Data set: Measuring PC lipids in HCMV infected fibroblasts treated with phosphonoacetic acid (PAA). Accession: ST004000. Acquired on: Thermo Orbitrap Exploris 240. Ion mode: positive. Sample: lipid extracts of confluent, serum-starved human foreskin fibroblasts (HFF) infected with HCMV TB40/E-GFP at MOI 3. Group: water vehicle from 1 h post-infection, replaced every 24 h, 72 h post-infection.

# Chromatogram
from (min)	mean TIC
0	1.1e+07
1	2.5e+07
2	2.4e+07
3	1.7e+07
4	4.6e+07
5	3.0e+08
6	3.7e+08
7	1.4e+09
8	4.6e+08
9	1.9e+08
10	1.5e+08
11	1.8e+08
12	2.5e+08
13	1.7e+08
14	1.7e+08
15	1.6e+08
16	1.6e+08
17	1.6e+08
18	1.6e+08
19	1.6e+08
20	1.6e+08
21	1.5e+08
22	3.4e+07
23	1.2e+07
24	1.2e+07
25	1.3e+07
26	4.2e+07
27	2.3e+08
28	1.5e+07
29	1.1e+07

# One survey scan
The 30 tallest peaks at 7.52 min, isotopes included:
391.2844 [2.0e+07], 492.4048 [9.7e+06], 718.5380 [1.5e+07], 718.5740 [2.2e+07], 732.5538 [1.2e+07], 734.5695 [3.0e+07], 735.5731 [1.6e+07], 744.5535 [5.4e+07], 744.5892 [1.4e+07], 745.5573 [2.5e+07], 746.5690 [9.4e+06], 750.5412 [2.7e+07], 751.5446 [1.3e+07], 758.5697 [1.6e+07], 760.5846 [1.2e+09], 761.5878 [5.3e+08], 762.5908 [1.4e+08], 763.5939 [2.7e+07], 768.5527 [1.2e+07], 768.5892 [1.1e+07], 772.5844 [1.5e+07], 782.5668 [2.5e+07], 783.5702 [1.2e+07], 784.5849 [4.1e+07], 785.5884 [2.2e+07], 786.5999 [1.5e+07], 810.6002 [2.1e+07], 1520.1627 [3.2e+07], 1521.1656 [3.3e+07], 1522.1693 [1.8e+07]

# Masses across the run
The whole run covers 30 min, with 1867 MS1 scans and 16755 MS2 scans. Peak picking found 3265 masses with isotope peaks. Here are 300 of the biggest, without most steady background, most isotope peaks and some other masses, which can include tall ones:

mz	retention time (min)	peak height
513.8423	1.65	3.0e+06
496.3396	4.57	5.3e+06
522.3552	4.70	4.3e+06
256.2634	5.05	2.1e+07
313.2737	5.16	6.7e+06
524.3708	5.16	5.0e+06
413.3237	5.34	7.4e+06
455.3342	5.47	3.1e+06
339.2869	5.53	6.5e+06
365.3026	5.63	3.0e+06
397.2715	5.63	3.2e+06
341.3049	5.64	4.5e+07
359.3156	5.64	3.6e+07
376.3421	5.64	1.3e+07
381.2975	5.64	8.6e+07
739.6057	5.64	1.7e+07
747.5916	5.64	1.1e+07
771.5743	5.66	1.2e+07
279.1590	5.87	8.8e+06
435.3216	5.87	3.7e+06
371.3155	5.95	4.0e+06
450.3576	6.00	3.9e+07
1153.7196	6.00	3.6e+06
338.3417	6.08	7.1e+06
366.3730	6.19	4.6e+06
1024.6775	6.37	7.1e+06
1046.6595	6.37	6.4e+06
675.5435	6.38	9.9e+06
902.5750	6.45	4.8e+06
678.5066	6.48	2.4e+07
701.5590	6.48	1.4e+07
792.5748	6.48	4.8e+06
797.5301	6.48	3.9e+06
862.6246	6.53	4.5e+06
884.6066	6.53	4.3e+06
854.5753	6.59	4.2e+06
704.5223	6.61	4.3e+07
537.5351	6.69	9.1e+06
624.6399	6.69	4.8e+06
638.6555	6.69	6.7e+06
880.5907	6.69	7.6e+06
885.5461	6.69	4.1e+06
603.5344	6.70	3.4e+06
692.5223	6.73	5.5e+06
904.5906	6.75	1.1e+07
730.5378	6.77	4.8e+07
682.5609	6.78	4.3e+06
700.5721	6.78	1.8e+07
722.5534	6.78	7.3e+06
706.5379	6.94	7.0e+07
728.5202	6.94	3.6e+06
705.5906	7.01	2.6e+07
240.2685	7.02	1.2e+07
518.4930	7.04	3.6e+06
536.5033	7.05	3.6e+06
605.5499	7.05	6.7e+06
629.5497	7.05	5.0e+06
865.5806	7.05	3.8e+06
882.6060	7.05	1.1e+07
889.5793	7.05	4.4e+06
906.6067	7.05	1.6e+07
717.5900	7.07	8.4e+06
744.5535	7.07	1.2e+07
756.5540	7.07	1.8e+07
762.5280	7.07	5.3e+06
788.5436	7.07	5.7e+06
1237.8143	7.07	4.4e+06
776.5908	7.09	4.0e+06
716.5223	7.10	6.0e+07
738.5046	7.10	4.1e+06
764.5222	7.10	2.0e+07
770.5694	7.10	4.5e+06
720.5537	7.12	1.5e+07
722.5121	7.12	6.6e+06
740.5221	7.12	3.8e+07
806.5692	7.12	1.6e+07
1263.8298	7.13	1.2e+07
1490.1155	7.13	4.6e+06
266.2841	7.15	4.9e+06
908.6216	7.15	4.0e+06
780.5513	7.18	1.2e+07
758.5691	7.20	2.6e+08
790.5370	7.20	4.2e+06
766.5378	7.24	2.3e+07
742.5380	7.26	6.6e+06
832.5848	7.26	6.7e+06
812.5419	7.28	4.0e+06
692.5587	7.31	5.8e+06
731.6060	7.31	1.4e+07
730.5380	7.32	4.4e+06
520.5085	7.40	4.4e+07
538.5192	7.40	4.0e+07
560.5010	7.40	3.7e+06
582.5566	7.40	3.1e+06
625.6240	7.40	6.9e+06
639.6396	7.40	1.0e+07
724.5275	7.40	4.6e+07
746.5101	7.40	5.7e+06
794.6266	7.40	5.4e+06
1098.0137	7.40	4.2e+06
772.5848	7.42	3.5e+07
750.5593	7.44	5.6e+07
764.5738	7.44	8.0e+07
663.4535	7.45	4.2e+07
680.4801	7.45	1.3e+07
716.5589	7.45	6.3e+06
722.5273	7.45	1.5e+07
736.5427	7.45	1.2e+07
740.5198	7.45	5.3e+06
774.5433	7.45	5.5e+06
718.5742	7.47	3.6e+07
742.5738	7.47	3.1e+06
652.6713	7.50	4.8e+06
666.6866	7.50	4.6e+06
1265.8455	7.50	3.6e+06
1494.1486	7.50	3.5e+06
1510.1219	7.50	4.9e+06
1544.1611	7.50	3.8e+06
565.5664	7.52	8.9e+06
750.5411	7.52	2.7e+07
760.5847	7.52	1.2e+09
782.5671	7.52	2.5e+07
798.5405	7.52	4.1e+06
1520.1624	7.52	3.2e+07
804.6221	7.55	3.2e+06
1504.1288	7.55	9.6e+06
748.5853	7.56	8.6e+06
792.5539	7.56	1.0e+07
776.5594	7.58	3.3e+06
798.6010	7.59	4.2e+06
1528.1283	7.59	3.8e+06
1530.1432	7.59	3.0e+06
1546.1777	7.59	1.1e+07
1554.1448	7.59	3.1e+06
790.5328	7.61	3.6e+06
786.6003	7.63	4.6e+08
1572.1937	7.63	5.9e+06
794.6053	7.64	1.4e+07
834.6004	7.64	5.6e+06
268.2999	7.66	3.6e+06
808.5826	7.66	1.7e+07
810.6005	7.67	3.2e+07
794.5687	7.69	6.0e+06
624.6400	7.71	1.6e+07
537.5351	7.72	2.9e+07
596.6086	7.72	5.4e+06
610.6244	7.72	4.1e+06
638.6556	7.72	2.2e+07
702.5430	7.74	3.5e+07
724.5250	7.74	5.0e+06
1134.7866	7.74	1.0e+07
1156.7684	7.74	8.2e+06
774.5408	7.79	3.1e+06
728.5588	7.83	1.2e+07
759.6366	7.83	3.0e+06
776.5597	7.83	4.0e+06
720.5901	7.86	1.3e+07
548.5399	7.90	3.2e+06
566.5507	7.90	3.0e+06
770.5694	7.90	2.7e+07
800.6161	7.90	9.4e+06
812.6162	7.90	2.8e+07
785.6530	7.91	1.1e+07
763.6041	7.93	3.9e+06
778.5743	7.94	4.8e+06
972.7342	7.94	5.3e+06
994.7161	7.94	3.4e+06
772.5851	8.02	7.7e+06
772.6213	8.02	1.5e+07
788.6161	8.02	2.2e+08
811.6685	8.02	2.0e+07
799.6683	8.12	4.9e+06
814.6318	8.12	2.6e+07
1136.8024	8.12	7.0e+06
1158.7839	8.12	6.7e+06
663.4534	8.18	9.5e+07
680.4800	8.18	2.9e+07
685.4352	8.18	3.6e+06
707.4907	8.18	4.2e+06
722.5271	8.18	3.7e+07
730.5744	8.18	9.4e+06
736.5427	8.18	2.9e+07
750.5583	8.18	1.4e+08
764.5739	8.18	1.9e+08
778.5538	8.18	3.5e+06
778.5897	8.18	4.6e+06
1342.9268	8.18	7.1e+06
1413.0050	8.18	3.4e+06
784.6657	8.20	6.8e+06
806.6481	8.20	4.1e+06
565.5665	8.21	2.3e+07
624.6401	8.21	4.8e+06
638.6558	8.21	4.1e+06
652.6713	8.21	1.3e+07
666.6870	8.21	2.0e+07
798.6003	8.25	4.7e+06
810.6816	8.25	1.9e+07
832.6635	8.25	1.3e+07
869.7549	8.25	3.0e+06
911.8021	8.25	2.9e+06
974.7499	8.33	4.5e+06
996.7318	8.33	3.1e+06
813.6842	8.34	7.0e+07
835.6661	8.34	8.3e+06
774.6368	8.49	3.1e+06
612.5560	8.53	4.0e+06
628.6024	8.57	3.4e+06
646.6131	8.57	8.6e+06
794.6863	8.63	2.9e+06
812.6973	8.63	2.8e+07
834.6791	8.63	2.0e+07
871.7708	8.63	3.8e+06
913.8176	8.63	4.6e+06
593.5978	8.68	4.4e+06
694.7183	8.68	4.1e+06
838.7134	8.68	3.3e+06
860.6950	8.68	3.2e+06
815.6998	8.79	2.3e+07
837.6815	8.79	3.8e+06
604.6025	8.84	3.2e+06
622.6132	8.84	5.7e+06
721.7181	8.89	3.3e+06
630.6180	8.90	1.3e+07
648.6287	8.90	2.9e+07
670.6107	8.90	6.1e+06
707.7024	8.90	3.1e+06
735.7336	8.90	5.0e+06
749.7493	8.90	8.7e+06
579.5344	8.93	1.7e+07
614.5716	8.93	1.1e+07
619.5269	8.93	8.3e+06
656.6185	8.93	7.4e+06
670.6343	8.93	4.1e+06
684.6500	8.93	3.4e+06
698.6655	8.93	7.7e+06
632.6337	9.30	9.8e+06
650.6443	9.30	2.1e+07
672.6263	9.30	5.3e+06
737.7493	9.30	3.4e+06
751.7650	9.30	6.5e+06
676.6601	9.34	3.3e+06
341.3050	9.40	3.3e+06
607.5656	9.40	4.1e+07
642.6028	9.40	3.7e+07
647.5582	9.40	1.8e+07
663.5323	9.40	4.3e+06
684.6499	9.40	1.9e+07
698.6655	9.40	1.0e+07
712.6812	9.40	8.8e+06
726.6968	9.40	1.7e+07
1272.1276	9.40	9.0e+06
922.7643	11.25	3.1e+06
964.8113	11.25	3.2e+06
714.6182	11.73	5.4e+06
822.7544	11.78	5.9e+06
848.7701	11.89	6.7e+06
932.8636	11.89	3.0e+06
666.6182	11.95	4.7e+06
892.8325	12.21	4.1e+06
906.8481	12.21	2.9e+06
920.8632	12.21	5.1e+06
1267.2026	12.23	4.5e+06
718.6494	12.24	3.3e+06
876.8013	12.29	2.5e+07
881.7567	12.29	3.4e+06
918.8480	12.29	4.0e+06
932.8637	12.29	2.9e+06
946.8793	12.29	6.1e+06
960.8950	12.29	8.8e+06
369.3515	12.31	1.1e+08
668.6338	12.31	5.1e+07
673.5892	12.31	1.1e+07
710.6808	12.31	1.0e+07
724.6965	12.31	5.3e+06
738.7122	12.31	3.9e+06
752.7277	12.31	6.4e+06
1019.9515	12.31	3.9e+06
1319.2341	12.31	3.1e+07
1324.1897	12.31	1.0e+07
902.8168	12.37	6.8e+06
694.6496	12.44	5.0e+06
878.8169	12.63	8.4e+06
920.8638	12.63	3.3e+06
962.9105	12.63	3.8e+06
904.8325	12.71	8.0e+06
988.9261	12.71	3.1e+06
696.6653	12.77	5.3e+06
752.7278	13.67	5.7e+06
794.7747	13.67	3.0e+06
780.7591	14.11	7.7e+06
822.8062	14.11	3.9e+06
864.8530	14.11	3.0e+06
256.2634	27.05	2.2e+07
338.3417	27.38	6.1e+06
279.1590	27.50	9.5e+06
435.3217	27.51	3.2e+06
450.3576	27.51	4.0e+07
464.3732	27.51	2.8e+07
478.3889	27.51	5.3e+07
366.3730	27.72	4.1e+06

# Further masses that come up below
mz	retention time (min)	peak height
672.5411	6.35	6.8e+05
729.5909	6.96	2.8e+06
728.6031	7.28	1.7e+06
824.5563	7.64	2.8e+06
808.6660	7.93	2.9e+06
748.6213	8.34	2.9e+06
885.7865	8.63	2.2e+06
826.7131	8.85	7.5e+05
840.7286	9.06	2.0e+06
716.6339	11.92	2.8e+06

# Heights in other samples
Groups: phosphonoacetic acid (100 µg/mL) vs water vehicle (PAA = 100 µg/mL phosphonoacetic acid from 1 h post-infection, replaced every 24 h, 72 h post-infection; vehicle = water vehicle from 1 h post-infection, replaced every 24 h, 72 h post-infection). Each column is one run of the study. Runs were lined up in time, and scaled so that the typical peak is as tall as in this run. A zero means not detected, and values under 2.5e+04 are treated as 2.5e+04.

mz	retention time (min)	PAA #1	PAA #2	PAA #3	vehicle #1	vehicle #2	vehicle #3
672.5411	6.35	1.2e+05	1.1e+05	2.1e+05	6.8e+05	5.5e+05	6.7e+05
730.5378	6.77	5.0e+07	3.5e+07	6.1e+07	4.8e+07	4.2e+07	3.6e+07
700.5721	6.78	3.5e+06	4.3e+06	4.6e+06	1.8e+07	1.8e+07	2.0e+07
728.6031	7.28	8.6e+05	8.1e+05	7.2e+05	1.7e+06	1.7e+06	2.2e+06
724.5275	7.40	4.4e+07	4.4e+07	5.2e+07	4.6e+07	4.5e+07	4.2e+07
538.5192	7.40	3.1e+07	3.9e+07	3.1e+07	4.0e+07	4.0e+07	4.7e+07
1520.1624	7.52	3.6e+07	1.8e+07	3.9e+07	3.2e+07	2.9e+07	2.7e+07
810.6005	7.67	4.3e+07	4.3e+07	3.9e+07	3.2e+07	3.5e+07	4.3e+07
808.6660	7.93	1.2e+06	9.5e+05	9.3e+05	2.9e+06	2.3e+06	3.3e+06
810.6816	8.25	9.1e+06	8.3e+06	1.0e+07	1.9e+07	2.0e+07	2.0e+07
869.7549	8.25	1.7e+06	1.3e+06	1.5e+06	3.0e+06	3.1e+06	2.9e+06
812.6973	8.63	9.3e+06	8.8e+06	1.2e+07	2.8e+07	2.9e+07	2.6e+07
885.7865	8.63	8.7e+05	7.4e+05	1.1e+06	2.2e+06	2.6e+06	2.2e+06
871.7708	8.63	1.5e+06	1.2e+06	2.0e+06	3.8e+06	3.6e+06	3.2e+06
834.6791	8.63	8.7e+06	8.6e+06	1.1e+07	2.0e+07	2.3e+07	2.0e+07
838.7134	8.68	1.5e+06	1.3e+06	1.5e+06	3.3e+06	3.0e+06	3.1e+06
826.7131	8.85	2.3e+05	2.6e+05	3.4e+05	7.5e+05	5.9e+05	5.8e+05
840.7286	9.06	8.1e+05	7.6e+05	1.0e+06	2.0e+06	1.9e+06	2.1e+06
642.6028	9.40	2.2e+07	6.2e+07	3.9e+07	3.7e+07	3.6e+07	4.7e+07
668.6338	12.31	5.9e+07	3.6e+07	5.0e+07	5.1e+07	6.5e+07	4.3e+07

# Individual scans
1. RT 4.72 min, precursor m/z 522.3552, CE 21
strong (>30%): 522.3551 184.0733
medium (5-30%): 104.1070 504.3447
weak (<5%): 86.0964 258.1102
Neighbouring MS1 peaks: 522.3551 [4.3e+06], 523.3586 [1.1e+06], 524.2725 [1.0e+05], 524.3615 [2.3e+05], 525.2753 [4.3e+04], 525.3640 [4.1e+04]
[M+H]+ of LPC 18:1, C26H52NO7P (rule-based lipid annotation).
Annotated peaks: 104.1070 = C5H14NO+ | 184.0733 = C5H15NO4P+ | 504.3447 = C26H51NO6P+ loss of H2O | 522.3551 = C26H53NO7P+ (precursor)

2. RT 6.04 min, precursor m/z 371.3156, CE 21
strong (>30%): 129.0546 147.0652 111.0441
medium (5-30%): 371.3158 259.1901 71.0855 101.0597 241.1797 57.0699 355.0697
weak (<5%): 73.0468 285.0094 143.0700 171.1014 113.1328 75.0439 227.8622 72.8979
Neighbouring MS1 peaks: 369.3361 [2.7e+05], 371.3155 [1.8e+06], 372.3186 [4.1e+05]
[M+H]+, C22H42O4, CCCCC(CC)COC(=O)CCCCC(=O)OCC(CC)CCCC, Di(2-ethylhexyl) adipate [level 2]. (Lipids and lipid-like molecules / Fatty Acyls).
Annotated peaks: 57.0699 = C4H9+ | 71.0855 = C5H11+ | 101.0597 = C5H9O2+ | 111.0441 = C6H7O2+ | 129.0546 = C6H9O3+ | 147.0652 = C6H11O4+ | 241.1797 = C14H25O3+ | 259.1901 = C14H27O4+ | 371.3158 = C22H43O4+ (precursor)

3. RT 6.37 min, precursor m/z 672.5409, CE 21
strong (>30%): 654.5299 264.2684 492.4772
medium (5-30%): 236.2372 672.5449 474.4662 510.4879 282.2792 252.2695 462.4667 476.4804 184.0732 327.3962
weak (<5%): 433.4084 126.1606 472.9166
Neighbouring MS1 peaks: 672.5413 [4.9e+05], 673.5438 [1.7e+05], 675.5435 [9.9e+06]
hexosylceramide; HexCer 18:1;O2/14:0; C38H73NO8; [M+H]+.
Annotated peaks: 236.2372 = C16H30N+ | 252.2695 = C17H34N+ | 264.2684 = C18H34N+ | 282.2792 = C18H36NO+ | 462.4667 = C31H60NO+ | 474.4662 = C32H60NO+ | 492.4772 = C32H62NO2+ | 510.4879 = C32H64NO3+ | 654.5299 = C38H72NO7+ loss of H2O | 672.5449 = C38H74NO8+ (precursor)

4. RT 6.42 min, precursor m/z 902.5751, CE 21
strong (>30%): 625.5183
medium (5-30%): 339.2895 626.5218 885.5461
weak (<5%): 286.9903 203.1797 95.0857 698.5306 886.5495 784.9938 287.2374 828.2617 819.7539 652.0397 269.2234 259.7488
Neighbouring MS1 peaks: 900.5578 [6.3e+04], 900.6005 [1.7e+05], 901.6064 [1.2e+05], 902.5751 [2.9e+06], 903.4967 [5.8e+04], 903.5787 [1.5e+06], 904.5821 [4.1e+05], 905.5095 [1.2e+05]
PI 38:5, C47H81O13P, [M+NH4]+; phosphatidylinositol by its class-specific fragments.
Annotated peaks: 339.2895 = C21H39O3+ | 885.5461 = C47H82O13P+ loss of NH3

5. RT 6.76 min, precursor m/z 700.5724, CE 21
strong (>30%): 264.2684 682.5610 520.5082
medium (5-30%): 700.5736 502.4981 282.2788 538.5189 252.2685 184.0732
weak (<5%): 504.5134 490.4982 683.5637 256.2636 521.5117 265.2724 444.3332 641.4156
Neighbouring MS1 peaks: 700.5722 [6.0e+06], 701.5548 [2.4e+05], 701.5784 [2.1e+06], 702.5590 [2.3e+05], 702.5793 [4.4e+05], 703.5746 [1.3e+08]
HexCer 18:1;O2/16:0, C40H77NO8, [M+H]+; hexosylceramide by its class-specific fragments.
Annotated peaks: 252.2685 = C17H34N+ | 264.2684 = C18H34N+ | 282.2788 = C18H36NO+ | 502.4981 = C34H64NO+ | 520.5082 = C34H66NO2+ | 538.5189 = C34H68NO3+ | 682.5610 = C40H76NO7+ loss of H2O | 700.5736 = C40H78NO8+ (precursor)

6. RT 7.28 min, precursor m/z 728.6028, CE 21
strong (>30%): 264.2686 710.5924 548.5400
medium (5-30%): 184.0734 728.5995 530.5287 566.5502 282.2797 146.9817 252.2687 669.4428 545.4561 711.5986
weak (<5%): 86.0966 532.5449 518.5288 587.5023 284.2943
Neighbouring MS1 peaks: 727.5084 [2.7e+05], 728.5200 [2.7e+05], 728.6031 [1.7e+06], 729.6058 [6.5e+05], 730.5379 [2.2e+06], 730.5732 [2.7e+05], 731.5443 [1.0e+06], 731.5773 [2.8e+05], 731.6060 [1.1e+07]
Lipid: HexCer 18:1;O2/18:0 (C42H81NO8, [M+H]+).
Annotated peaks: 252.2687 = C17H34N+ | 264.2686 = C18H34N+ | 282.2797 = C18H36NO+ | 530.5287 = C36H68NO+ | 548.5400 = C36H70NO2+ | 566.5502 = C36H72NO3+ | 710.5924 = C42H80NO7+ loss of H2O | 728.5995 = C42H82NO8+ (precursor)

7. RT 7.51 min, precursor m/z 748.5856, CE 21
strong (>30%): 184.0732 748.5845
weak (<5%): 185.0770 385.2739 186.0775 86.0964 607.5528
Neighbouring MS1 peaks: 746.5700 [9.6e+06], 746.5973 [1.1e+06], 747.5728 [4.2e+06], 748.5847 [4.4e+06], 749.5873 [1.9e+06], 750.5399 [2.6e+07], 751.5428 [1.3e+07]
phosphatidylcholine; PC 33:0; C41H82NO8P; [M+H]+.
Annotated peaks: 184.0732 = C5H15NO4P+ | 748.5845 = C41H83NO8P+ (precursor)

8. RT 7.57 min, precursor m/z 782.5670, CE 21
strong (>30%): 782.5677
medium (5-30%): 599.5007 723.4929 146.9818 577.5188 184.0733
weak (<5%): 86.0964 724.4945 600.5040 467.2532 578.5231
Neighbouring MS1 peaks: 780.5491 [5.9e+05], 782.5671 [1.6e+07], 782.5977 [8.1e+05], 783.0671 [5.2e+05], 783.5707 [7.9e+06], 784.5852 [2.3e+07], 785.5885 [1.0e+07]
[M+Na]+ of PC 34:1, C42H82NO8P. (p = 0.96).
Annotated peaks: 86.0964 = C5H12N+ | 146.9818 = C2H5NaO4P+ | 577.5188 = C37H69O4+ | 599.5007 = C37H68NaO4+ | 723.4929 = C39H73NaO8P+ loss of C3H9N | 782.5677 = C42H82NNaO8P+ (precursor)

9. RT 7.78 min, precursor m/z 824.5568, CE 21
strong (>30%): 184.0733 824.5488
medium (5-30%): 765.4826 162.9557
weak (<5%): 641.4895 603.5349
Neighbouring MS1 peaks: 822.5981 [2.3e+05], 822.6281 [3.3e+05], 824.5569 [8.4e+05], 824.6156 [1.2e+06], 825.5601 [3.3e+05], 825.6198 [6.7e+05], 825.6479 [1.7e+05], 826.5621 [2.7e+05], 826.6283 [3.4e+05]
[M+K]+ of PC 36:2, C44H84NO8P. Another ion of the same compound would help confirm this. (p = 0.90).
Annotated peaks: 162.9557 = C2H5KO4P+ | 765.4826 = C41H75KO8P+ loss of C3H9N | 824.5488 = C44H84KNO8P+ (precursor)

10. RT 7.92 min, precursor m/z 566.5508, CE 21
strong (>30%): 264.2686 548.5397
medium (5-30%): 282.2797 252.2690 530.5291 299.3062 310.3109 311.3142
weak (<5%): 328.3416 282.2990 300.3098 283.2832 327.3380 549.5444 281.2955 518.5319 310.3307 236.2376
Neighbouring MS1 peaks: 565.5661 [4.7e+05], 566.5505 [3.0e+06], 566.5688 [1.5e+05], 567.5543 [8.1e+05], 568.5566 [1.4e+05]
Level 3: Cer 18:1;O2/18:0 | C36H71NO3 | [M+H]+.
Annotated peaks: 252.2690 = C17H34N+ | 264.2686 = C18H34N+ | 282.2797 = C18H36NO+ | 310.3109 = C20H40NO+ | 530.5291 = C36H68NO+ loss of 2 H2O | 548.5397 = C36H70NO2+ loss of H2O

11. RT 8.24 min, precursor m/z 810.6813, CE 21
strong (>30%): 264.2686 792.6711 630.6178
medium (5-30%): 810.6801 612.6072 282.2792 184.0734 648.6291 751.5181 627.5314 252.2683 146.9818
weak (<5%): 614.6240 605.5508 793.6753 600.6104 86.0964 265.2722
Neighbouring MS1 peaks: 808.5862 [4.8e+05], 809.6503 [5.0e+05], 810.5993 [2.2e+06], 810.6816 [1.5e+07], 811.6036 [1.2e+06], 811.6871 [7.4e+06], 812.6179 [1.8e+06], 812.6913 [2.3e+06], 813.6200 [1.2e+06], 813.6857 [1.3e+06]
Fragments are those of a hexosylceramide. Mass fits HexCer 18:1;O2/24:1, C48H91NO8, as [M+H]+.
Annotated peaks: 252.2683 = C17H34N+ | 264.2686 = C18H34N+ | 282.2792 = C18H36NO+ | 612.6072 = C42H78NO+ | 614.6240 = C42H80NO+ | 630.6178 = C42H80NO2+ | 648.6291 = C42H82NO3+ | 792.6711 = C48H90NO7+ loss of H2O | 810.6801 = C48H92NO8+ (precursor)

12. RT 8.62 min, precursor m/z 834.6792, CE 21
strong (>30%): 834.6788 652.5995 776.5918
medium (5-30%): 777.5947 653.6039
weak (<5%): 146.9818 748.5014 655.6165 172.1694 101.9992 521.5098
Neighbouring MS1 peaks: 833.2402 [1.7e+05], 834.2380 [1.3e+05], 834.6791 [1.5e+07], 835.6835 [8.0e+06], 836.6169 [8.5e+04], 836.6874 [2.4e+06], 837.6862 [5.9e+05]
[M+Na]+ of HexCer 42:1;O2, C48H93NO8. Another ion of the same compound would help confirm this. (p = 0.93).
Annotated peaks: 172.1694 = C10H22NO+ | 652.5995 = C42H79NNaO2+ | 834.6788 = C48H93NNaO8+ (precursor)

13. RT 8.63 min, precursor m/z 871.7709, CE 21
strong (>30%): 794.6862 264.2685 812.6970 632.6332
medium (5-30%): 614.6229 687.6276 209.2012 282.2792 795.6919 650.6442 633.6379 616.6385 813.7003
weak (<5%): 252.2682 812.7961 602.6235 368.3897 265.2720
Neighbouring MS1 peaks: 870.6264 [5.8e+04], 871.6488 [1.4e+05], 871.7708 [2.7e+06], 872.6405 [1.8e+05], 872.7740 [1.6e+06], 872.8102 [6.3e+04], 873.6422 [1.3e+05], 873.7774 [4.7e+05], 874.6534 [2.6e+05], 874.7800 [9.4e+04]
[M+NH4]+ of HexCer 45:1;O2, C51H99NO8. (p = 0.95).
Annotated peaks: 209.2012 = C13H25N2+ | 264.2685 = C18H34N+ | 282.2792 = C18H36NO+ | 616.6385 = C42H82NO+ | 632.6332 = C42H82NO2+ | 650.6442 = C42H84NO3+ | 794.6862 = C48H92NO7+ | 812.6970 = C48H94NO8+ loss of C3H9N

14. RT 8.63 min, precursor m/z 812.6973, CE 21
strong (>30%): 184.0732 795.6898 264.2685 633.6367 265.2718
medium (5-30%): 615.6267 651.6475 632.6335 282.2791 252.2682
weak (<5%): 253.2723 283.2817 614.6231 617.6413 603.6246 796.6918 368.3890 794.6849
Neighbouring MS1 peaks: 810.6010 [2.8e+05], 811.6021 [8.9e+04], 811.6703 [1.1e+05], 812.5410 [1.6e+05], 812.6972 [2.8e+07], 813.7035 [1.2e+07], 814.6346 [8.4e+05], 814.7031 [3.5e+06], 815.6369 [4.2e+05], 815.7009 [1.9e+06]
Appears at about the same time as scan 12, and the two masses fit one molecule, C48H93NO8, as [M+Na]+ there and [M+H]+ here. Level 3: HexCer 18:1;O2/24:0 | C48H93NO8 | [M+H]+.
Annotated peaks: 252.2682 = C17H34N+ | 264.2685 = C18H34N+ | 282.2791 = C18H36NO+ | 632.6335 = C42H82NO2+

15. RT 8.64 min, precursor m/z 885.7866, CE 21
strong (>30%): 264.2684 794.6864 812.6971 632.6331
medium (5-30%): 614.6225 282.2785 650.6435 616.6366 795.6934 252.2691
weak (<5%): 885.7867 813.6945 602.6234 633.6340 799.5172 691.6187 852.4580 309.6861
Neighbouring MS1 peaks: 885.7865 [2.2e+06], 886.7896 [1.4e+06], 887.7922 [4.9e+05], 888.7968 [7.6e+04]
[M+NH4]+ of HexCer 46:1;O2, C52H101NO8. (p = 0.90).
Annotated peaks: 252.2691 = C17H34N+ | 264.2684 = C18H34N+ | 282.2785 = C18H36NO+ | 632.6331 = C42H82NO2+ | 650.6435 = C42H84NO3+ | 812.6971 = C48H94NO8+ loss of C4H11N | 813.6945 = C47H93N2O8+ loss of C5H12 | 885.7867 = C52H105N2O8+ (precursor)

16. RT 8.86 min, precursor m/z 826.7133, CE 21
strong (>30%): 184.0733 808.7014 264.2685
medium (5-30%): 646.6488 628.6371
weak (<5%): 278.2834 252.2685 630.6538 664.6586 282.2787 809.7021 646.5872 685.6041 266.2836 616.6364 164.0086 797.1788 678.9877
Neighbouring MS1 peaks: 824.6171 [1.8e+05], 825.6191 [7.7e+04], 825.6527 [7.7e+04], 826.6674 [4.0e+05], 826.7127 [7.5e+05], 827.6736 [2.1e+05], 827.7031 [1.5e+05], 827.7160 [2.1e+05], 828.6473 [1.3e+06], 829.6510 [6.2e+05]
hexosylceramide; HexCer 18:1;O2/25:0; C49H95NO8; [M+H]+.
Annotated peaks: 264.2685 = C18H34N+ | 278.2834 = C19H36N+ | 628.6371 = C43H82NO+ | 646.6488 = C43H84NO2+ | 808.7014 = C49H94NO7+ loss of H2O

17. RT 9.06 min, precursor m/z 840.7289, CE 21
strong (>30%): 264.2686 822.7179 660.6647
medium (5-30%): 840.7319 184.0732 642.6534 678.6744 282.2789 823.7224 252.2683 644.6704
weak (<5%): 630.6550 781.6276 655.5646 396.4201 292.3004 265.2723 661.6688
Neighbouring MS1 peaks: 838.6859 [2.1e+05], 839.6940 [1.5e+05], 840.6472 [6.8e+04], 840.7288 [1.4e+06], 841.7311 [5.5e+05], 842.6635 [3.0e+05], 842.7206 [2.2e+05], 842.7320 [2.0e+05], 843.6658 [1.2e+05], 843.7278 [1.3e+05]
HexCer 18:1;O2/26:0, C50H97NO8, [M+H]+; hexosylceramide by its class-specific fragments. Double-bond positions are not determined.
Annotated peaks: 252.2683 = C17H34N+ | 264.2686 = C18H34N+ | 282.2789 = C18H36NO+ | 630.6550 = C43H84NO+ | 642.6534 = C44H84NO+ | 644.6704 = C44H86NO+ | 660.6647 = C44H86NO2+ | 678.6744 = C44H88NO3+ | 822.7179 = C50H96NO7+ loss of H2O | 840.7319 = C50H98NO8+ (precursor)

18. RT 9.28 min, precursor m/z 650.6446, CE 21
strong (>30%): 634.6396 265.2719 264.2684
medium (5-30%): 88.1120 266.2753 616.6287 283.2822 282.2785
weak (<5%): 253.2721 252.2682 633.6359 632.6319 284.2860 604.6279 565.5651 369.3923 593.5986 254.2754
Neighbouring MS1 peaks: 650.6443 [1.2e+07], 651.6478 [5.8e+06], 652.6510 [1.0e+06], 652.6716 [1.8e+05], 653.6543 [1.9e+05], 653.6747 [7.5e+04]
[M+H]+ of Cer 18:1;O2/24:0, C42H83NO3 (rule-based lipid annotation).
Annotated peaks: 88.1120 = C5H14N+ | 264.2684 = C18H34N+ | 282.2785 = C18H36NO+

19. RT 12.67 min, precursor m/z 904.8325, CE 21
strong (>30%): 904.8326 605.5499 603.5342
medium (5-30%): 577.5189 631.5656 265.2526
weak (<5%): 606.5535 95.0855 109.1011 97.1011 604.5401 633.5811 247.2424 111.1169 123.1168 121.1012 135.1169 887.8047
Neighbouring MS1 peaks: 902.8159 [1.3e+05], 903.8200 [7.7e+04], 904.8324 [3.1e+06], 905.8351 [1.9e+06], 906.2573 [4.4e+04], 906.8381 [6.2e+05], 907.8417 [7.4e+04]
triacylglycerol; TG 54:2; C57H106O6; [M+NH4]+. Sum composition; the individual chains are not resolved.
Annotated peaks: 95.0855 = C7H11+ | 265.2526 = C18H33O+ | 577.5189 = C37H69O4+ | 603.5342 = C39H71O4+ | 605.5499 = C39H73O4+ | 631.5656 = C41H75O4+ | 904.8326 = C57H110NO6+ (precursor)

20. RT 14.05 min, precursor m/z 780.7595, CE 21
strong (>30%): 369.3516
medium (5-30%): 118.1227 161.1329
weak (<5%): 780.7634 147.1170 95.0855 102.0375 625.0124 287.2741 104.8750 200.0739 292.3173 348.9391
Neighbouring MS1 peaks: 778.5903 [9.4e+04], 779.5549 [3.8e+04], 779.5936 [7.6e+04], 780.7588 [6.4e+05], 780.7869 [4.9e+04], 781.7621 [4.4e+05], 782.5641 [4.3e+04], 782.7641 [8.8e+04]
Probably CE 26:1, C53H94O2, as [M+NH4]+. (p = 0.74).
Annotated peaks: 161.1329 = C12H17+ | 369.3516 = C27H45+ | 780.7634 = C53H98NO2+ (precursor)

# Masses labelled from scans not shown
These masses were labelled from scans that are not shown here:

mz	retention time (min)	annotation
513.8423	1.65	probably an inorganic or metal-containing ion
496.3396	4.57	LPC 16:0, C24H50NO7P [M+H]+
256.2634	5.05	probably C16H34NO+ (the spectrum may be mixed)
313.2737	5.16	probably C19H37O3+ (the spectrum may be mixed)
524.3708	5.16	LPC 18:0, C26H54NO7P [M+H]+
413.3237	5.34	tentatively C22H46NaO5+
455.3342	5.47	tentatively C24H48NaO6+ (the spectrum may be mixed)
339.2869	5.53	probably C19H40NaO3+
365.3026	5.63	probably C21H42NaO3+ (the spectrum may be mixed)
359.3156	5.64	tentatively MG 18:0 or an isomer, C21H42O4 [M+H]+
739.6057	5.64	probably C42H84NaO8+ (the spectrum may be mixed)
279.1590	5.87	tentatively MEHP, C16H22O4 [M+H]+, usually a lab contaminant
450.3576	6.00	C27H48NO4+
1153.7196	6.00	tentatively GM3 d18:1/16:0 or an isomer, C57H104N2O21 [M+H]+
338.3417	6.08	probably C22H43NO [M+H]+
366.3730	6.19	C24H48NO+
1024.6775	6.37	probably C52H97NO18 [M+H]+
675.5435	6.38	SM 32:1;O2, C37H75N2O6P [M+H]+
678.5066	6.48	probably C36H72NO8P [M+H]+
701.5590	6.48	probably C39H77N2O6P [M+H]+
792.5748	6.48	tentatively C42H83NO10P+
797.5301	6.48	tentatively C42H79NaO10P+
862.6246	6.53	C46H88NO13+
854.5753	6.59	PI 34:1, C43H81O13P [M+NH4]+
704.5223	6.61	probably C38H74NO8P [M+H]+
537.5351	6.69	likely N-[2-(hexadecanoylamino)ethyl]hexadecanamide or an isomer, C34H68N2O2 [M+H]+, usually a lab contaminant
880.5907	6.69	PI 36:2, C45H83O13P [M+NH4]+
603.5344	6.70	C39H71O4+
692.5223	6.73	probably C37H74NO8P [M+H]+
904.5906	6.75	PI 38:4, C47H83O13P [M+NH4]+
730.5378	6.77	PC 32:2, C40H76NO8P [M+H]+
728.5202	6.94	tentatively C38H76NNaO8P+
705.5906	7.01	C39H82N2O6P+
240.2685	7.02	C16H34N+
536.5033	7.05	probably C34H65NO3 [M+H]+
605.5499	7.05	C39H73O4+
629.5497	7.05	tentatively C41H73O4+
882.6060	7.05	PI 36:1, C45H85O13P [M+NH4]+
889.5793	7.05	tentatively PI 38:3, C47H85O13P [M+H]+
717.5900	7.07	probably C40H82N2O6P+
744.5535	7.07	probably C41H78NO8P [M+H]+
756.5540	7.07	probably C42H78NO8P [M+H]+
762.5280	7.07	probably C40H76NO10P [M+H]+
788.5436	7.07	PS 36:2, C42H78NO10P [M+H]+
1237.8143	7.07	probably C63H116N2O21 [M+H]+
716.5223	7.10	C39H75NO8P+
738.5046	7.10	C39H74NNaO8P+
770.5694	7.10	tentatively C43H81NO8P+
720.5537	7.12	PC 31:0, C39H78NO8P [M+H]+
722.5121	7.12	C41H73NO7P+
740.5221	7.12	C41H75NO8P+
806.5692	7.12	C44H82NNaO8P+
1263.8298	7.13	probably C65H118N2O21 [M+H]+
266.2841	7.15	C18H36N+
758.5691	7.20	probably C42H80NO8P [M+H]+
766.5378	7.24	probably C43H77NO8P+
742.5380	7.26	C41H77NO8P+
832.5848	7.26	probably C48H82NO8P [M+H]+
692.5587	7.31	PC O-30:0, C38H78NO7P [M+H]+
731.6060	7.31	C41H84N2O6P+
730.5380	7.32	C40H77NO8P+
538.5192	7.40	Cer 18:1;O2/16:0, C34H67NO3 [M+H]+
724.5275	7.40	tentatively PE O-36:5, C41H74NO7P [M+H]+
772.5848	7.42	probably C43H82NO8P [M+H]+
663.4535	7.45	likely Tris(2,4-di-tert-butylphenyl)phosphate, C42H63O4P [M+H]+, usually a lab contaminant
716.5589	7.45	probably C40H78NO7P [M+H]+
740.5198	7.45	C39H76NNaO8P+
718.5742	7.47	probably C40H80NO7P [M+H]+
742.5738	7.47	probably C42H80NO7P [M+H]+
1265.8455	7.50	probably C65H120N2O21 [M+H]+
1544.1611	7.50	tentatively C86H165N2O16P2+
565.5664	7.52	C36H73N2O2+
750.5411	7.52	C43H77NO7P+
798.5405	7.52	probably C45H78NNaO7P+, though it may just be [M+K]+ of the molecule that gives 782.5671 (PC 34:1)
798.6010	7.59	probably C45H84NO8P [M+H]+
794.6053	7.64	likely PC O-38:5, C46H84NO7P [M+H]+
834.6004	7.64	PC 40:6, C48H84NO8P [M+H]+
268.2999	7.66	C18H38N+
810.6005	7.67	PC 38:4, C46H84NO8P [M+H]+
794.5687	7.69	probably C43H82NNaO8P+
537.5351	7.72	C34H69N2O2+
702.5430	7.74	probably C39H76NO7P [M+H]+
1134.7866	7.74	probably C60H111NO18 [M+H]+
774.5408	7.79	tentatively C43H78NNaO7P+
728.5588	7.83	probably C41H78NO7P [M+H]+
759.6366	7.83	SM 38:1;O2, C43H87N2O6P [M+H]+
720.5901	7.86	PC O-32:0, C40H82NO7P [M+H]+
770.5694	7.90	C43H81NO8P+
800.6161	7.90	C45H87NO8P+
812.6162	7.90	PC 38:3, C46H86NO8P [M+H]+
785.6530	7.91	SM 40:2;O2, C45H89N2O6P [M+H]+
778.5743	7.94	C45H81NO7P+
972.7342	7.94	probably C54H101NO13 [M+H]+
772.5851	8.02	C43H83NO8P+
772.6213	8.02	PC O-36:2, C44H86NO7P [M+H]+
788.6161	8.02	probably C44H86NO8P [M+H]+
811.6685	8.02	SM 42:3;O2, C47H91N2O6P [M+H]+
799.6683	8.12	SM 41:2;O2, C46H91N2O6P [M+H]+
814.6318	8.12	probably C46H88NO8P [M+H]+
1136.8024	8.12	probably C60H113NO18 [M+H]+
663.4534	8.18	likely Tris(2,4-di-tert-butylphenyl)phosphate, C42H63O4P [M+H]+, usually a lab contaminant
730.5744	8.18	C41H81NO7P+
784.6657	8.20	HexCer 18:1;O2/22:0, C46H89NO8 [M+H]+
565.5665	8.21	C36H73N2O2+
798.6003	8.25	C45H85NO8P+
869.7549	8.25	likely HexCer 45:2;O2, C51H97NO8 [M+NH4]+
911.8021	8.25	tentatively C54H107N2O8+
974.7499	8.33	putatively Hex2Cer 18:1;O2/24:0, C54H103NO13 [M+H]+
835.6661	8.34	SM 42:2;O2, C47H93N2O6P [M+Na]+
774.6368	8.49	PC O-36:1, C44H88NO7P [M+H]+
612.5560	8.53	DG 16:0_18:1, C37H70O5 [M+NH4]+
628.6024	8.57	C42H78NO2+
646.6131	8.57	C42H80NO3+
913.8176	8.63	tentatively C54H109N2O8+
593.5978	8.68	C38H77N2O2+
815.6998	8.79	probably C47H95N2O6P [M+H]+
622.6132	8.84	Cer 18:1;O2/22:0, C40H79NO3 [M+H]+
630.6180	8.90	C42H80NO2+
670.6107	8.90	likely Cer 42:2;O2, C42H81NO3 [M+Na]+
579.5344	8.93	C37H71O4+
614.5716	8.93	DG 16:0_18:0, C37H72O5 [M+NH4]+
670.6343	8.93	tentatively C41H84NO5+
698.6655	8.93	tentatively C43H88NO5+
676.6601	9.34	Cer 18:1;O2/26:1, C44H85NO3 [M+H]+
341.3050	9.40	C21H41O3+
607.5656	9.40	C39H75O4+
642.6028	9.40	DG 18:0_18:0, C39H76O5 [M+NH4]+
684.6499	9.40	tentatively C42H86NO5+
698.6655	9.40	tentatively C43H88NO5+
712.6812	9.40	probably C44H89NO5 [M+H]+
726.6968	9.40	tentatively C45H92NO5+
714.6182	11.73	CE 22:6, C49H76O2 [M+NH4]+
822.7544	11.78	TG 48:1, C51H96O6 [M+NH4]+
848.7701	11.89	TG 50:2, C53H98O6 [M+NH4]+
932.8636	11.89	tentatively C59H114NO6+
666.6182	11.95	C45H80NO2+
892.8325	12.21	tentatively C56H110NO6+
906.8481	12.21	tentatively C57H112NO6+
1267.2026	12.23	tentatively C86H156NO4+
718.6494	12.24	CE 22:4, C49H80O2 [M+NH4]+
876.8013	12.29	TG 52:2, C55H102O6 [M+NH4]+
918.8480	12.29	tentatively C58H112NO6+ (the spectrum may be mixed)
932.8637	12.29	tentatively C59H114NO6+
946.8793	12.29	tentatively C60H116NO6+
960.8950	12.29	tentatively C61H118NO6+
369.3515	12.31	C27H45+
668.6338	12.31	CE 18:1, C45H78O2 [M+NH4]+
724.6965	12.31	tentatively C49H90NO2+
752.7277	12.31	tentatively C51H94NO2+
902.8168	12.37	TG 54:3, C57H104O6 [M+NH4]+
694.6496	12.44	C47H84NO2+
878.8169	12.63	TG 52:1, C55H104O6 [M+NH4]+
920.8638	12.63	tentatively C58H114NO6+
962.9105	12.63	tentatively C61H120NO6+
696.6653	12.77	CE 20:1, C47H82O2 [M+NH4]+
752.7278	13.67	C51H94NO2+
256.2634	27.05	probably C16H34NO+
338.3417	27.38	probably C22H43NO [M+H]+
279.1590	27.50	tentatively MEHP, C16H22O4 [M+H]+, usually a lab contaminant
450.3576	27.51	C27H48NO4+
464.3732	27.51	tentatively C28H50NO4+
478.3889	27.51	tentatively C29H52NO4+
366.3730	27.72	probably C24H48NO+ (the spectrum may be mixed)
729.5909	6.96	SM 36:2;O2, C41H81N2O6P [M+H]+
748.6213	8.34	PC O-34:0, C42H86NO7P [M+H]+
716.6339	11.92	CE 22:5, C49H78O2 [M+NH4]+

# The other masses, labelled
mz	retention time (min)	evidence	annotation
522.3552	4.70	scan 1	LPC 18:1, C26H52NO7P [M+H]+
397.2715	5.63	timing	probably [M+K]+ of the molecule that gives 359.3156 (tentatively MG 18:0 or an isomer)
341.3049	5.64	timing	probably [M+H-H2O]+ of the molecule that gives 359.3156 (tentatively MG 18:0 or an isomer)
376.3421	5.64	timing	probably [M+NH4]+ of the molecule that gives 359.3156 (tentatively MG 18:0 or an isomer)
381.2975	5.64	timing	probably [M+Na]+ of the molecule that gives 359.3156 (tentatively MG 18:0 or an isomer)
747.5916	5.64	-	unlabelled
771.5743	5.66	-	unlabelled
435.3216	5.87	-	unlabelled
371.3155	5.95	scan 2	putatively Di(2-ethylhexyl) adipate, C22H42O4 [M+H]+, usually a lab contaminant
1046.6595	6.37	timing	probably [M+Na]+ of the molecule that gives 1024.6775 (C52H97NO18)
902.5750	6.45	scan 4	PI 38:5, C47H81O13P [M+NH4]+
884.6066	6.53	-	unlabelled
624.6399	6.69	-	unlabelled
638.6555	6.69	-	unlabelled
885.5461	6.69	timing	probably [M+Na]+ of the molecule that gives 880.5907 (PI 36:2)
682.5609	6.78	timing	probably [M+H-H2O]+ of the molecule that gives 700.5721 (HexCer 18:1;O2/16:0)
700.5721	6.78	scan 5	HexCer 18:1;O2/16:0, C40H77NO8 [M+H]+
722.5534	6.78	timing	probably [M+Na]+ of the molecule that gives 700.5721 (HexCer 18:1;O2/16:0)
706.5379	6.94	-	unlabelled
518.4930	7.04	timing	probably [M+H-H2O]+ of the molecule that gives 536.5033 (C34H65NO3)
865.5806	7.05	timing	probably [M+H]+ of the molecule that gives 882.6060 (PI 36:1)
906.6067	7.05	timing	probably [M+NH4]+ of the molecule that gives 889.5793 (tentatively PI 38:3)
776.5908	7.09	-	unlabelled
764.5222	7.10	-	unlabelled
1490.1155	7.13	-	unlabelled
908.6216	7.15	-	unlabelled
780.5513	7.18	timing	probably [M+Na]+ of the molecule that gives 758.5691 (C42H80NO8P)
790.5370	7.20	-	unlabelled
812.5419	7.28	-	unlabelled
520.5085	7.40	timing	probably [M+H-H2O]+ of the molecule that gives 538.5192 (Cer 18:1;O2/16:0)
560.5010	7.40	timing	probably [M+Na]+ of the molecule that gives 538.5192 (Cer 18:1;O2/16:0)
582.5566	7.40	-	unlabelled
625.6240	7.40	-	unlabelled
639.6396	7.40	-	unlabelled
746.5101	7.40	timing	probably [M+Na]+ of the molecule that gives 724.5275 (tentatively PE O-36:5)
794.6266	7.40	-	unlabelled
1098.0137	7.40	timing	probably [2M+Na]+ of the molecule that gives 538.5192 (Cer 18:1;O2/16:0)
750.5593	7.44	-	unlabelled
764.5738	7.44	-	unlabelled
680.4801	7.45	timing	probably [M+NH4]+ of the molecule that gives 663.4535 (likely Tris(2,4-di-tert-butylphenyl)phosphate), usually a lab contaminant
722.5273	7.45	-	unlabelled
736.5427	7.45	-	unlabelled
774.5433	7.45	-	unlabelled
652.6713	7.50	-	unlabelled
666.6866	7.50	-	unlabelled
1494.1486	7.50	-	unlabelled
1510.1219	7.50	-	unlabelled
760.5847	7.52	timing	probably [M+H]+ of the molecule that gives 782.5671 (PC 34:1)
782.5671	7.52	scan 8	PC 34:1, C42H82NO8P [M+Na]+
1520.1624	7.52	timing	probably [2M+H]+ of the molecule that gives 782.5671 (PC 34:1)
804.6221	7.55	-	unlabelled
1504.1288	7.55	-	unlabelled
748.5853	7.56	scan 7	PC 33:0, C41H82NO8P [M+H]+
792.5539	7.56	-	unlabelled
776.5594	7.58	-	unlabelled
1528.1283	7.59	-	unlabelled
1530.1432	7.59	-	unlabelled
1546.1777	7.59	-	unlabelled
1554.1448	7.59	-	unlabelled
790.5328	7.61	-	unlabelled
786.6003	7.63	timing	probably [M+H]+ of the molecule that gives 824.5563 (likely PC 36:2)
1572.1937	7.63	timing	probably [2M+H]+ of the molecule that gives 824.5563 (likely PC 36:2)
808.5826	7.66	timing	probably [M+Na]+ of the molecule that gives 824.5563 (likely PC 36:2)
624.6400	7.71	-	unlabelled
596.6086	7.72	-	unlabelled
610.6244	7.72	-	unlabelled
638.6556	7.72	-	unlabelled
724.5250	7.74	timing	probably [M+Na]+ of the molecule that gives 702.5430 (C39H76NO7P)
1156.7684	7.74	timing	probably [M+Na]+ of the molecule that gives 1134.7866 (C60H111NO18)
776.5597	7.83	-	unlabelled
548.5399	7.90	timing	probably [M+H-H2O]+ of the molecule that gives 566.5507 (Cer 18:1;O2/18:0)
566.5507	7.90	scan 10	Cer 18:1;O2/18:0, C36H71NO3 [M+H]+
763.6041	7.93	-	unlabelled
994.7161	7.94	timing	probably [M+Na]+ of the molecule that gives 972.7342 (C54H101NO13)
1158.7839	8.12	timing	probably [M+Na]+ of the molecule that gives 1136.8024 (C60H113NO18)
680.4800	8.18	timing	probably [M+NH4]+ of the molecule that gives 663.4534 (likely Tris(2,4-di-tert-butylphenyl)phosphate), usually a lab contaminant
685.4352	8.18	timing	probably [M+Na]+ of the molecule that gives 663.4534 (likely Tris(2,4-di-tert-butylphenyl)phosphate), usually a lab contaminant
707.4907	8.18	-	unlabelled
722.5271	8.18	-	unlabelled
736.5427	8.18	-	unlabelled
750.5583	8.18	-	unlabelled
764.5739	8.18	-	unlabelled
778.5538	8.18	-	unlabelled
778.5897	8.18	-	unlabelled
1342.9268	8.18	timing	probably [2M+NH4]+ of the molecule that gives 663.4534 (likely Tris(2,4-di-tert-butylphenyl)phosphate), usually a lab contaminant
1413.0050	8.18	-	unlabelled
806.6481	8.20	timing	probably [M+Na]+ of the molecule that gives 784.6657 (HexCer 18:1;O2/22:0)
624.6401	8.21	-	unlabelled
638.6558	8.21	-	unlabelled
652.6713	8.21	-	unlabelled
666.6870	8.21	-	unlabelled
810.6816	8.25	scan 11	HexCer 18:1;O2/24:1, C48H91NO8 [M+H]+
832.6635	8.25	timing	probably [M+Na]+ of the molecule that gives 810.6816 (HexCer 18:1;O2/24:1)
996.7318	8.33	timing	probably [M+Na]+ of the molecule that gives 974.7499 (putatively Hex2Cer 18:1;O2/24:0)
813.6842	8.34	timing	probably [M+H]+ of the molecule that gives 835.6661 (SM 42:2;O2)
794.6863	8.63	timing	probably [M+H-H2O]+ of the molecule that gives 812.6973 (HexCer 18:1;O2/24:0)
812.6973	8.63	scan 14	HexCer 18:1;O2/24:0, C48H93NO8 [M+H]+
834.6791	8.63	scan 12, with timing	probably [M+Na]+ of the molecule that gives 812.6973 (HexCer 18:1;O2/24:0)
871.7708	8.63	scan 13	HexCer 45:1;O2, C51H99NO8 [M+NH4]+
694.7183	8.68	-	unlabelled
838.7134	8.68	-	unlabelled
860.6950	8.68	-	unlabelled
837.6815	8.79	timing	probably [M+Na]+ of the molecule that gives 815.6998 (C47H95N2O6P)
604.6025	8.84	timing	probably [M+H-H2O]+ of the molecule that gives 622.6132 (Cer 18:1;O2/22:0)
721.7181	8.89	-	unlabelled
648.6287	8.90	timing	probably [M+H]+ of the molecule that gives 670.6107 (likely Cer 42:2;O2)
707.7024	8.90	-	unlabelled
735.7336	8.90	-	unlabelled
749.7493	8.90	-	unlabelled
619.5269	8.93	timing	probably [M+Na]+ of the molecule that gives 614.5716 (DG 16:0_18:0)
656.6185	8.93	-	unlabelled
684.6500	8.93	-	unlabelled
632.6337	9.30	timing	probably [M+H-H2O]+ of the molecule that gives 650.6443 (Cer 18:1;O2/24:0)
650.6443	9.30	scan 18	Cer 18:1;O2/24:0, C42H83NO3 [M+H]+
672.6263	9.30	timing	probably [M+Na]+ of the molecule that gives 650.6443 (Cer 18:1;O2/24:0)
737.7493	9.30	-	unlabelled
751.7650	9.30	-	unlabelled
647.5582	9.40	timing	probably [M+Na]+ of the molecule that gives 642.6028 (DG 18:0_18:0)
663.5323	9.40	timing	probably [M+K]+ of the molecule that gives 642.6028 (DG 18:0_18:0)
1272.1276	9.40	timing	probably [2M+Na]+ of the molecule that gives 642.6028 (DG 18:0_18:0)
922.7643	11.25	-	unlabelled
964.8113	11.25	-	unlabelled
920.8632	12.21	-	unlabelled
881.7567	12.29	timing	probably [M+Na]+ of the molecule that gives 876.8013 (TG 52:2)
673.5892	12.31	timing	probably [M+Na]+ of the molecule that gives 668.6338 (CE 18:1)
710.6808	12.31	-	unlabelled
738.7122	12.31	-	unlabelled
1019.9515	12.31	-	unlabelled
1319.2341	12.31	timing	probably [2M+NH4]+ of the molecule that gives 668.6338 (CE 18:1)
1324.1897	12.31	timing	probably [2M+Na]+ of the molecule that gives 668.6338 (CE 18:1)
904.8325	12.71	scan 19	TG 54:2, C57H106O6 [M+NH4]+
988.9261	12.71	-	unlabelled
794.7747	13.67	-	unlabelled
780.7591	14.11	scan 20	likely CE 26:1, C53H94O2 [M+NH4]+
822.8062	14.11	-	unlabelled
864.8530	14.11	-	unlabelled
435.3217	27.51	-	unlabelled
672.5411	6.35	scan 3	HexCer 18:1;O2/14:0, C38H73NO8 [M+H]+
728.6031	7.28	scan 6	HexCer 18:1;O2/18:0, C42H81NO8 [M+H]+
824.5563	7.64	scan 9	likely PC 36:2, C44H84NO8P [M+K]+
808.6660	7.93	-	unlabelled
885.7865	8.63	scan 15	HexCer 46:1;O2, C52H101NO8 [M+NH4]+
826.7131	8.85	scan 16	HexCer 18:1;O2/25:0, C49H95NO8 [M+H]+
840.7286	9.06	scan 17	HexCer 18:1;O2/26:0, C50H97NO8 [M+H]+

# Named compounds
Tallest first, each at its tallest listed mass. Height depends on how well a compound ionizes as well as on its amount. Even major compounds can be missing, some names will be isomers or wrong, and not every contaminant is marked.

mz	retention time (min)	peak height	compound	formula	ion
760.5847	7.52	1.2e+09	PC 34:1	C42H82NO8P	probably [M+H]+
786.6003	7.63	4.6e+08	likely PC 36:2	C44H84NO8P	probably [M+H]+
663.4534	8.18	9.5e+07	likely Tris(2,4-di-tert-butylphenyl)phosphate, usually a lab contaminant	C42H63O4P	[M+H]+
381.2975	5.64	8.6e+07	tentatively MG 18:0 or an isomer	C21H42O4	probably [M+Na]+
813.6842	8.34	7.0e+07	SM 42:2;O2	C47H93N2O6P	probably [M+H]+
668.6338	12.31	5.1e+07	CE 18:1	C45H78O2	[M+NH4]+
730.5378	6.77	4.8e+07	PC 32:2	C40H76NO8P	[M+H]+
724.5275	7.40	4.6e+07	tentatively PE O-36:5	C41H74NO7P	[M+H]+
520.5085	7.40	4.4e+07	Cer 18:1;O2/16:0	C34H67NO3	probably [M+H-H2O]+
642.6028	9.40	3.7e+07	DG 18:0_18:0	C39H76O5	[M+NH4]+
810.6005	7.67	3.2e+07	PC 38:4	C46H84NO8P	[M+H]+
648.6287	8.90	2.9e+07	likely Cer 42:2;O2	C42H81NO3	probably [M+H]+
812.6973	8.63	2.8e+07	HexCer 18:1;O2/24:0	C48H93NO8	[M+H]+
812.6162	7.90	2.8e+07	PC 38:3	C46H86NO8P	[M+H]+
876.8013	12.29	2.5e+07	TG 52:2	C55H102O6	[M+NH4]+
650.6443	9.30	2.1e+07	Cer 18:1;O2/24:0	C42H83NO3	[M+H]+
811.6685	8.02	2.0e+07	SM 42:3;O2	C47H91N2O6P	[M+H]+
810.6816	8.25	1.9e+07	HexCer 18:1;O2/24:1	C48H91NO8	[M+H]+
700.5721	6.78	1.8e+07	HexCer 18:1;O2/16:0	C40H77NO8	[M+H]+
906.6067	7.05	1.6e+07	tentatively PI 38:3	C47H85O13P	probably [M+NH4]+
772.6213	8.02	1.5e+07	PC O-36:2	C44H86NO7P	[M+H]+
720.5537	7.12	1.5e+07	PC 31:0	C39H78NO8P	[M+H]+
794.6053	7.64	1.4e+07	likely PC O-38:5	C46H84NO7P	[M+H]+
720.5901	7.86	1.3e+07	PC O-32:0	C40H82NO7P	[M+H]+
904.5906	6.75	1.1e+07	PI 38:4	C47H83O13P	[M+NH4]+
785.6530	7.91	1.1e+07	SM 40:2;O2	C45H89N2O6P	[M+H]+
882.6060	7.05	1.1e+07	PI 36:1	C45H85O13P	[M+NH4]+
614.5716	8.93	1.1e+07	DG 16:0_18:0	C37H72O5	[M+NH4]+
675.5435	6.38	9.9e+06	SM 32:1;O2	C37H75N2O6P	[M+H]+
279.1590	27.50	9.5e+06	tentatively MEHP, usually a lab contaminant	C16H22O4	[M+H]+
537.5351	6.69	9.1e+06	likely N-[2-(hexadecanoylamino)ethyl]hexadecanamide or an isomer, usually a lab contaminant	C34H68N2O2	[M+H]+
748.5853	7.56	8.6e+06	PC 33:0	C41H82NO8P	[M+H]+
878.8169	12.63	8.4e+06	TG 52:1	C55H104O6	[M+NH4]+
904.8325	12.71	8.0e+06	TG 54:2	C57H106O6	[M+NH4]+
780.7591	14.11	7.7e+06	likely CE 26:1	C53H94O2	[M+NH4]+
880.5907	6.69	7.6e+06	PI 36:2	C45H83O13P	[M+NH4]+
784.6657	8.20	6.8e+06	HexCer 18:1;O2/22:0	C46H89NO8	[M+H]+
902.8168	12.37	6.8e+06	TG 54:3	C57H104O6	[M+NH4]+
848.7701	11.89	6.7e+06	TG 50:2	C53H98O6	[M+NH4]+
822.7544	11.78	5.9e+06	TG 48:1	C51H96O6	[M+NH4]+
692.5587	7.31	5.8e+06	PC O-30:0	C38H78NO7P	[M+H]+
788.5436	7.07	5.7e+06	PS 36:2	C42H78NO10P	[M+H]+
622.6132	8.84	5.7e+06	Cer 18:1;O2/22:0	C40H79NO3	[M+H]+
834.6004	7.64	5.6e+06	PC 40:6	C48H84NO8P	[M+H]+
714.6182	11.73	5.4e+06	CE 22:6	C49H76O2	[M+NH4]+
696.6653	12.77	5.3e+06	CE 20:1	C47H82O2	[M+NH4]+
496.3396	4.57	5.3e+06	LPC 16:0	C24H50NO7P	[M+H]+
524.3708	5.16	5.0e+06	LPC 18:0	C26H54NO7P	[M+H]+
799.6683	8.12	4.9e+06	SM 41:2;O2	C46H91N2O6P	[M+H]+
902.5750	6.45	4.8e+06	PI 38:5	C47H81O13P	[M+NH4]+
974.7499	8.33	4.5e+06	putatively Hex2Cer 18:1;O2/24:0	C54H103NO13	[M+H]+
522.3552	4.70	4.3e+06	LPC 18:1	C26H52NO7P	[M+H]+
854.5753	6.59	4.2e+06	PI 34:1	C43H81O13P	[M+NH4]+
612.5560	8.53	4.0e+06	DG 16:0_18:1	C37H70O5	[M+NH4]+
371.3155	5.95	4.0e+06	putatively Di(2-ethylhexyl) adipate, usually a lab contaminant	C22H42O4	[M+H]+
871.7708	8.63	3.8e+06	HexCer 45:1;O2	C51H99NO8	[M+NH4]+
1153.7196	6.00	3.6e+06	tentatively GM3 d18:1/16:0 or an isomer	C57H104N2O21	[M+H]+
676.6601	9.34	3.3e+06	Cer 18:1;O2/26:1	C44H85NO3	[M+H]+
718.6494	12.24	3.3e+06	CE 22:4	C49H80O2	[M+NH4]+
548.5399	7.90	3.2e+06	Cer 18:1;O2/18:0	C36H71NO3	probably [M+H-H2O]+
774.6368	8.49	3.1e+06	PC O-36:1	C44H88NO7P	[M+H]+
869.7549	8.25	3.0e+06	likely HexCer 45:2;O2	C51H97NO8	[M+NH4]+
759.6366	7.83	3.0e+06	SM 38:1;O2	C43H87N2O6P	[M+H]+
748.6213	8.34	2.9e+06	PC O-34:0	C42H86NO7P	[M+H]+
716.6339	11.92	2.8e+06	CE 22:5	C49H78O2	[M+NH4]+
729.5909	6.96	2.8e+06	SM 36:2;O2	C41H81N2O6P	[M+H]+

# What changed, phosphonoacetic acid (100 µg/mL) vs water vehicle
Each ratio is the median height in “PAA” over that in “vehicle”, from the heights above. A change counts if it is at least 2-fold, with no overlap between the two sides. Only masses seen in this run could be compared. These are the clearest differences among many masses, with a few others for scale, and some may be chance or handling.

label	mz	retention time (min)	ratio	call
probably [2M+H]+ of the molecule that gives 782.5671 (PC 34:1)	1520.1624	7.52	1.2	no clear difference
PC 38:4, C46H84NO8P [M+H]+	810.6005	7.67	1.2	no clear difference
PC 32:2, C40H76NO8P [M+H]+	730.5378	6.77	1.2	no clear difference
DG 18:0_18:0, C39H76O5 [M+NH4]+	642.6028	9.40	1.1	no clear difference
CE 18:1, C45H78O2 [M+NH4]+	668.6338	12.31	0.98	no clear difference
tentatively PE O-36:5, C41H74NO7P [M+H]+	724.5275	7.40	0.98	no clear difference
Cer 18:1;O2/16:0, C34H67NO3 [M+H]+	538.5192	7.40	0.78	no clear difference
likely HexCer 45:2;O2, C51H97NO8 [M+NH4]+	869.7549	8.25	0.5	down in PAA
unlabelled	838.7134	8.68	0.48	down in PAA
HexCer 18:1;O2/18:0, C42H81NO8 [M+H]+	728.6031	7.28	0.48	down in PAA
HexCer 18:1;O2/24:1, C48H91NO8 [M+H]+	810.6816	8.25	0.46	down in PAA
HexCer 18:1;O2/25:0, C49H95NO8 [M+H]+	826.7131	8.85	0.44	down in PAA
probably [M+Na]+ of the molecule that gives 812.6973 (HexCer 18:1;O2/24:0)	834.6791	8.63	0.43	down in PAA
HexCer 45:1;O2, C51H99NO8 [M+NH4]+	871.7708	8.63	0.42	down in PAA
HexCer 18:1;O2/26:0, C50H97NO8 [M+H]+	840.7286	9.06	0.41	down in PAA
HexCer 46:1;O2, C52H101NO8 [M+NH4]+	885.7865	8.63	0.4	down in PAA
HexCer 18:1;O2/24:0, C48H93NO8 [M+H]+	812.6973	8.63	0.33	down in PAA
unlabelled	808.6660	7.93	0.33	down in PAA
HexCer 18:1;O2/16:0, C40H77NO8 [M+H]+	700.5721	6.78	0.24	down in PAA
HexCer 18:1;O2/14:0, C38H73NO8 [M+H]+	672.5411	6.35	0.18	down in PAA

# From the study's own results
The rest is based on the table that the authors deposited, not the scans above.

Phosphatidylcholine and lysophosphatidylcholine species in HCMV-infected human foreskin fibroblasts, vehicle-treated, 72 h after infection

Human foreskin fibroblasts (hTERT-immortalized) were held at confluence, serum-starved, and infected with human cytomegalovirus (strain TB40/E-GFP) in serum-free medium. The cells were then given water, which served as the vehicle control for phosphonoacetic acid, an inhibitor of the viral DNA polymerase that blocks genome replication and late viral gene expression. At 72 hours after infection, lipids were extracted with chloroform, normalized to cell number, and phosphatidylcholine (PC) and lysophosphatidylcholine (LPC) species were measured by reversed-phase LC-MS/MS in positive ion mode.

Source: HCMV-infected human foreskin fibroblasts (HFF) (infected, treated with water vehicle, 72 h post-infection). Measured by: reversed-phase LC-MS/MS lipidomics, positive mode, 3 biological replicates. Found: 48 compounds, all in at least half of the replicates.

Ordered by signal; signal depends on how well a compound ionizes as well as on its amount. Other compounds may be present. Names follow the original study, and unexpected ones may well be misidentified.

* PC 34:1
* PC 32:1
* PC 36:2
* PC 34:2
* PC 36:1
* PC 30:0
* PC 36:3
* PC 36:4
* PC 32:2
* PC 38:5
* PC 38:4
* PC 30:1
* PC 38:3
* PC 38:2
* PC 28:0
* PC 34:3
* PC 38:6
* PC 40:5
* PC 34:0
* PC 40:4
* PC 40:7
* PC 36:5
* LPC 18:1
* LPC 18:0
* PC 40:3
* PC 38:1
* PC 40:2
* PC 42:2
* PC 44:2
* PC 42:4
* PC 42:5
* PC 42:1
* PC 28:1
* PC 42:3
* PC 44:1
* PC 40:1
* PC 46:2
* PC 44:3
* LPC 16:1
* PC 44:5
* LPC 20:1
* PC 46:5
* PC 44:4
* LPC 20:3
* LPC 20:4
* PC 48:2
* PC 48:5
* LPC 22:3

Two monounsaturated species, PC 34:1 and PC 32:1, carry most of the signal, followed by PC 36:2 and PC 34:2. PC species with very long combined chains (44 to 48 carbons), which HCMV infection is reported to raise, are detected only at low levels, and LPC species are minor.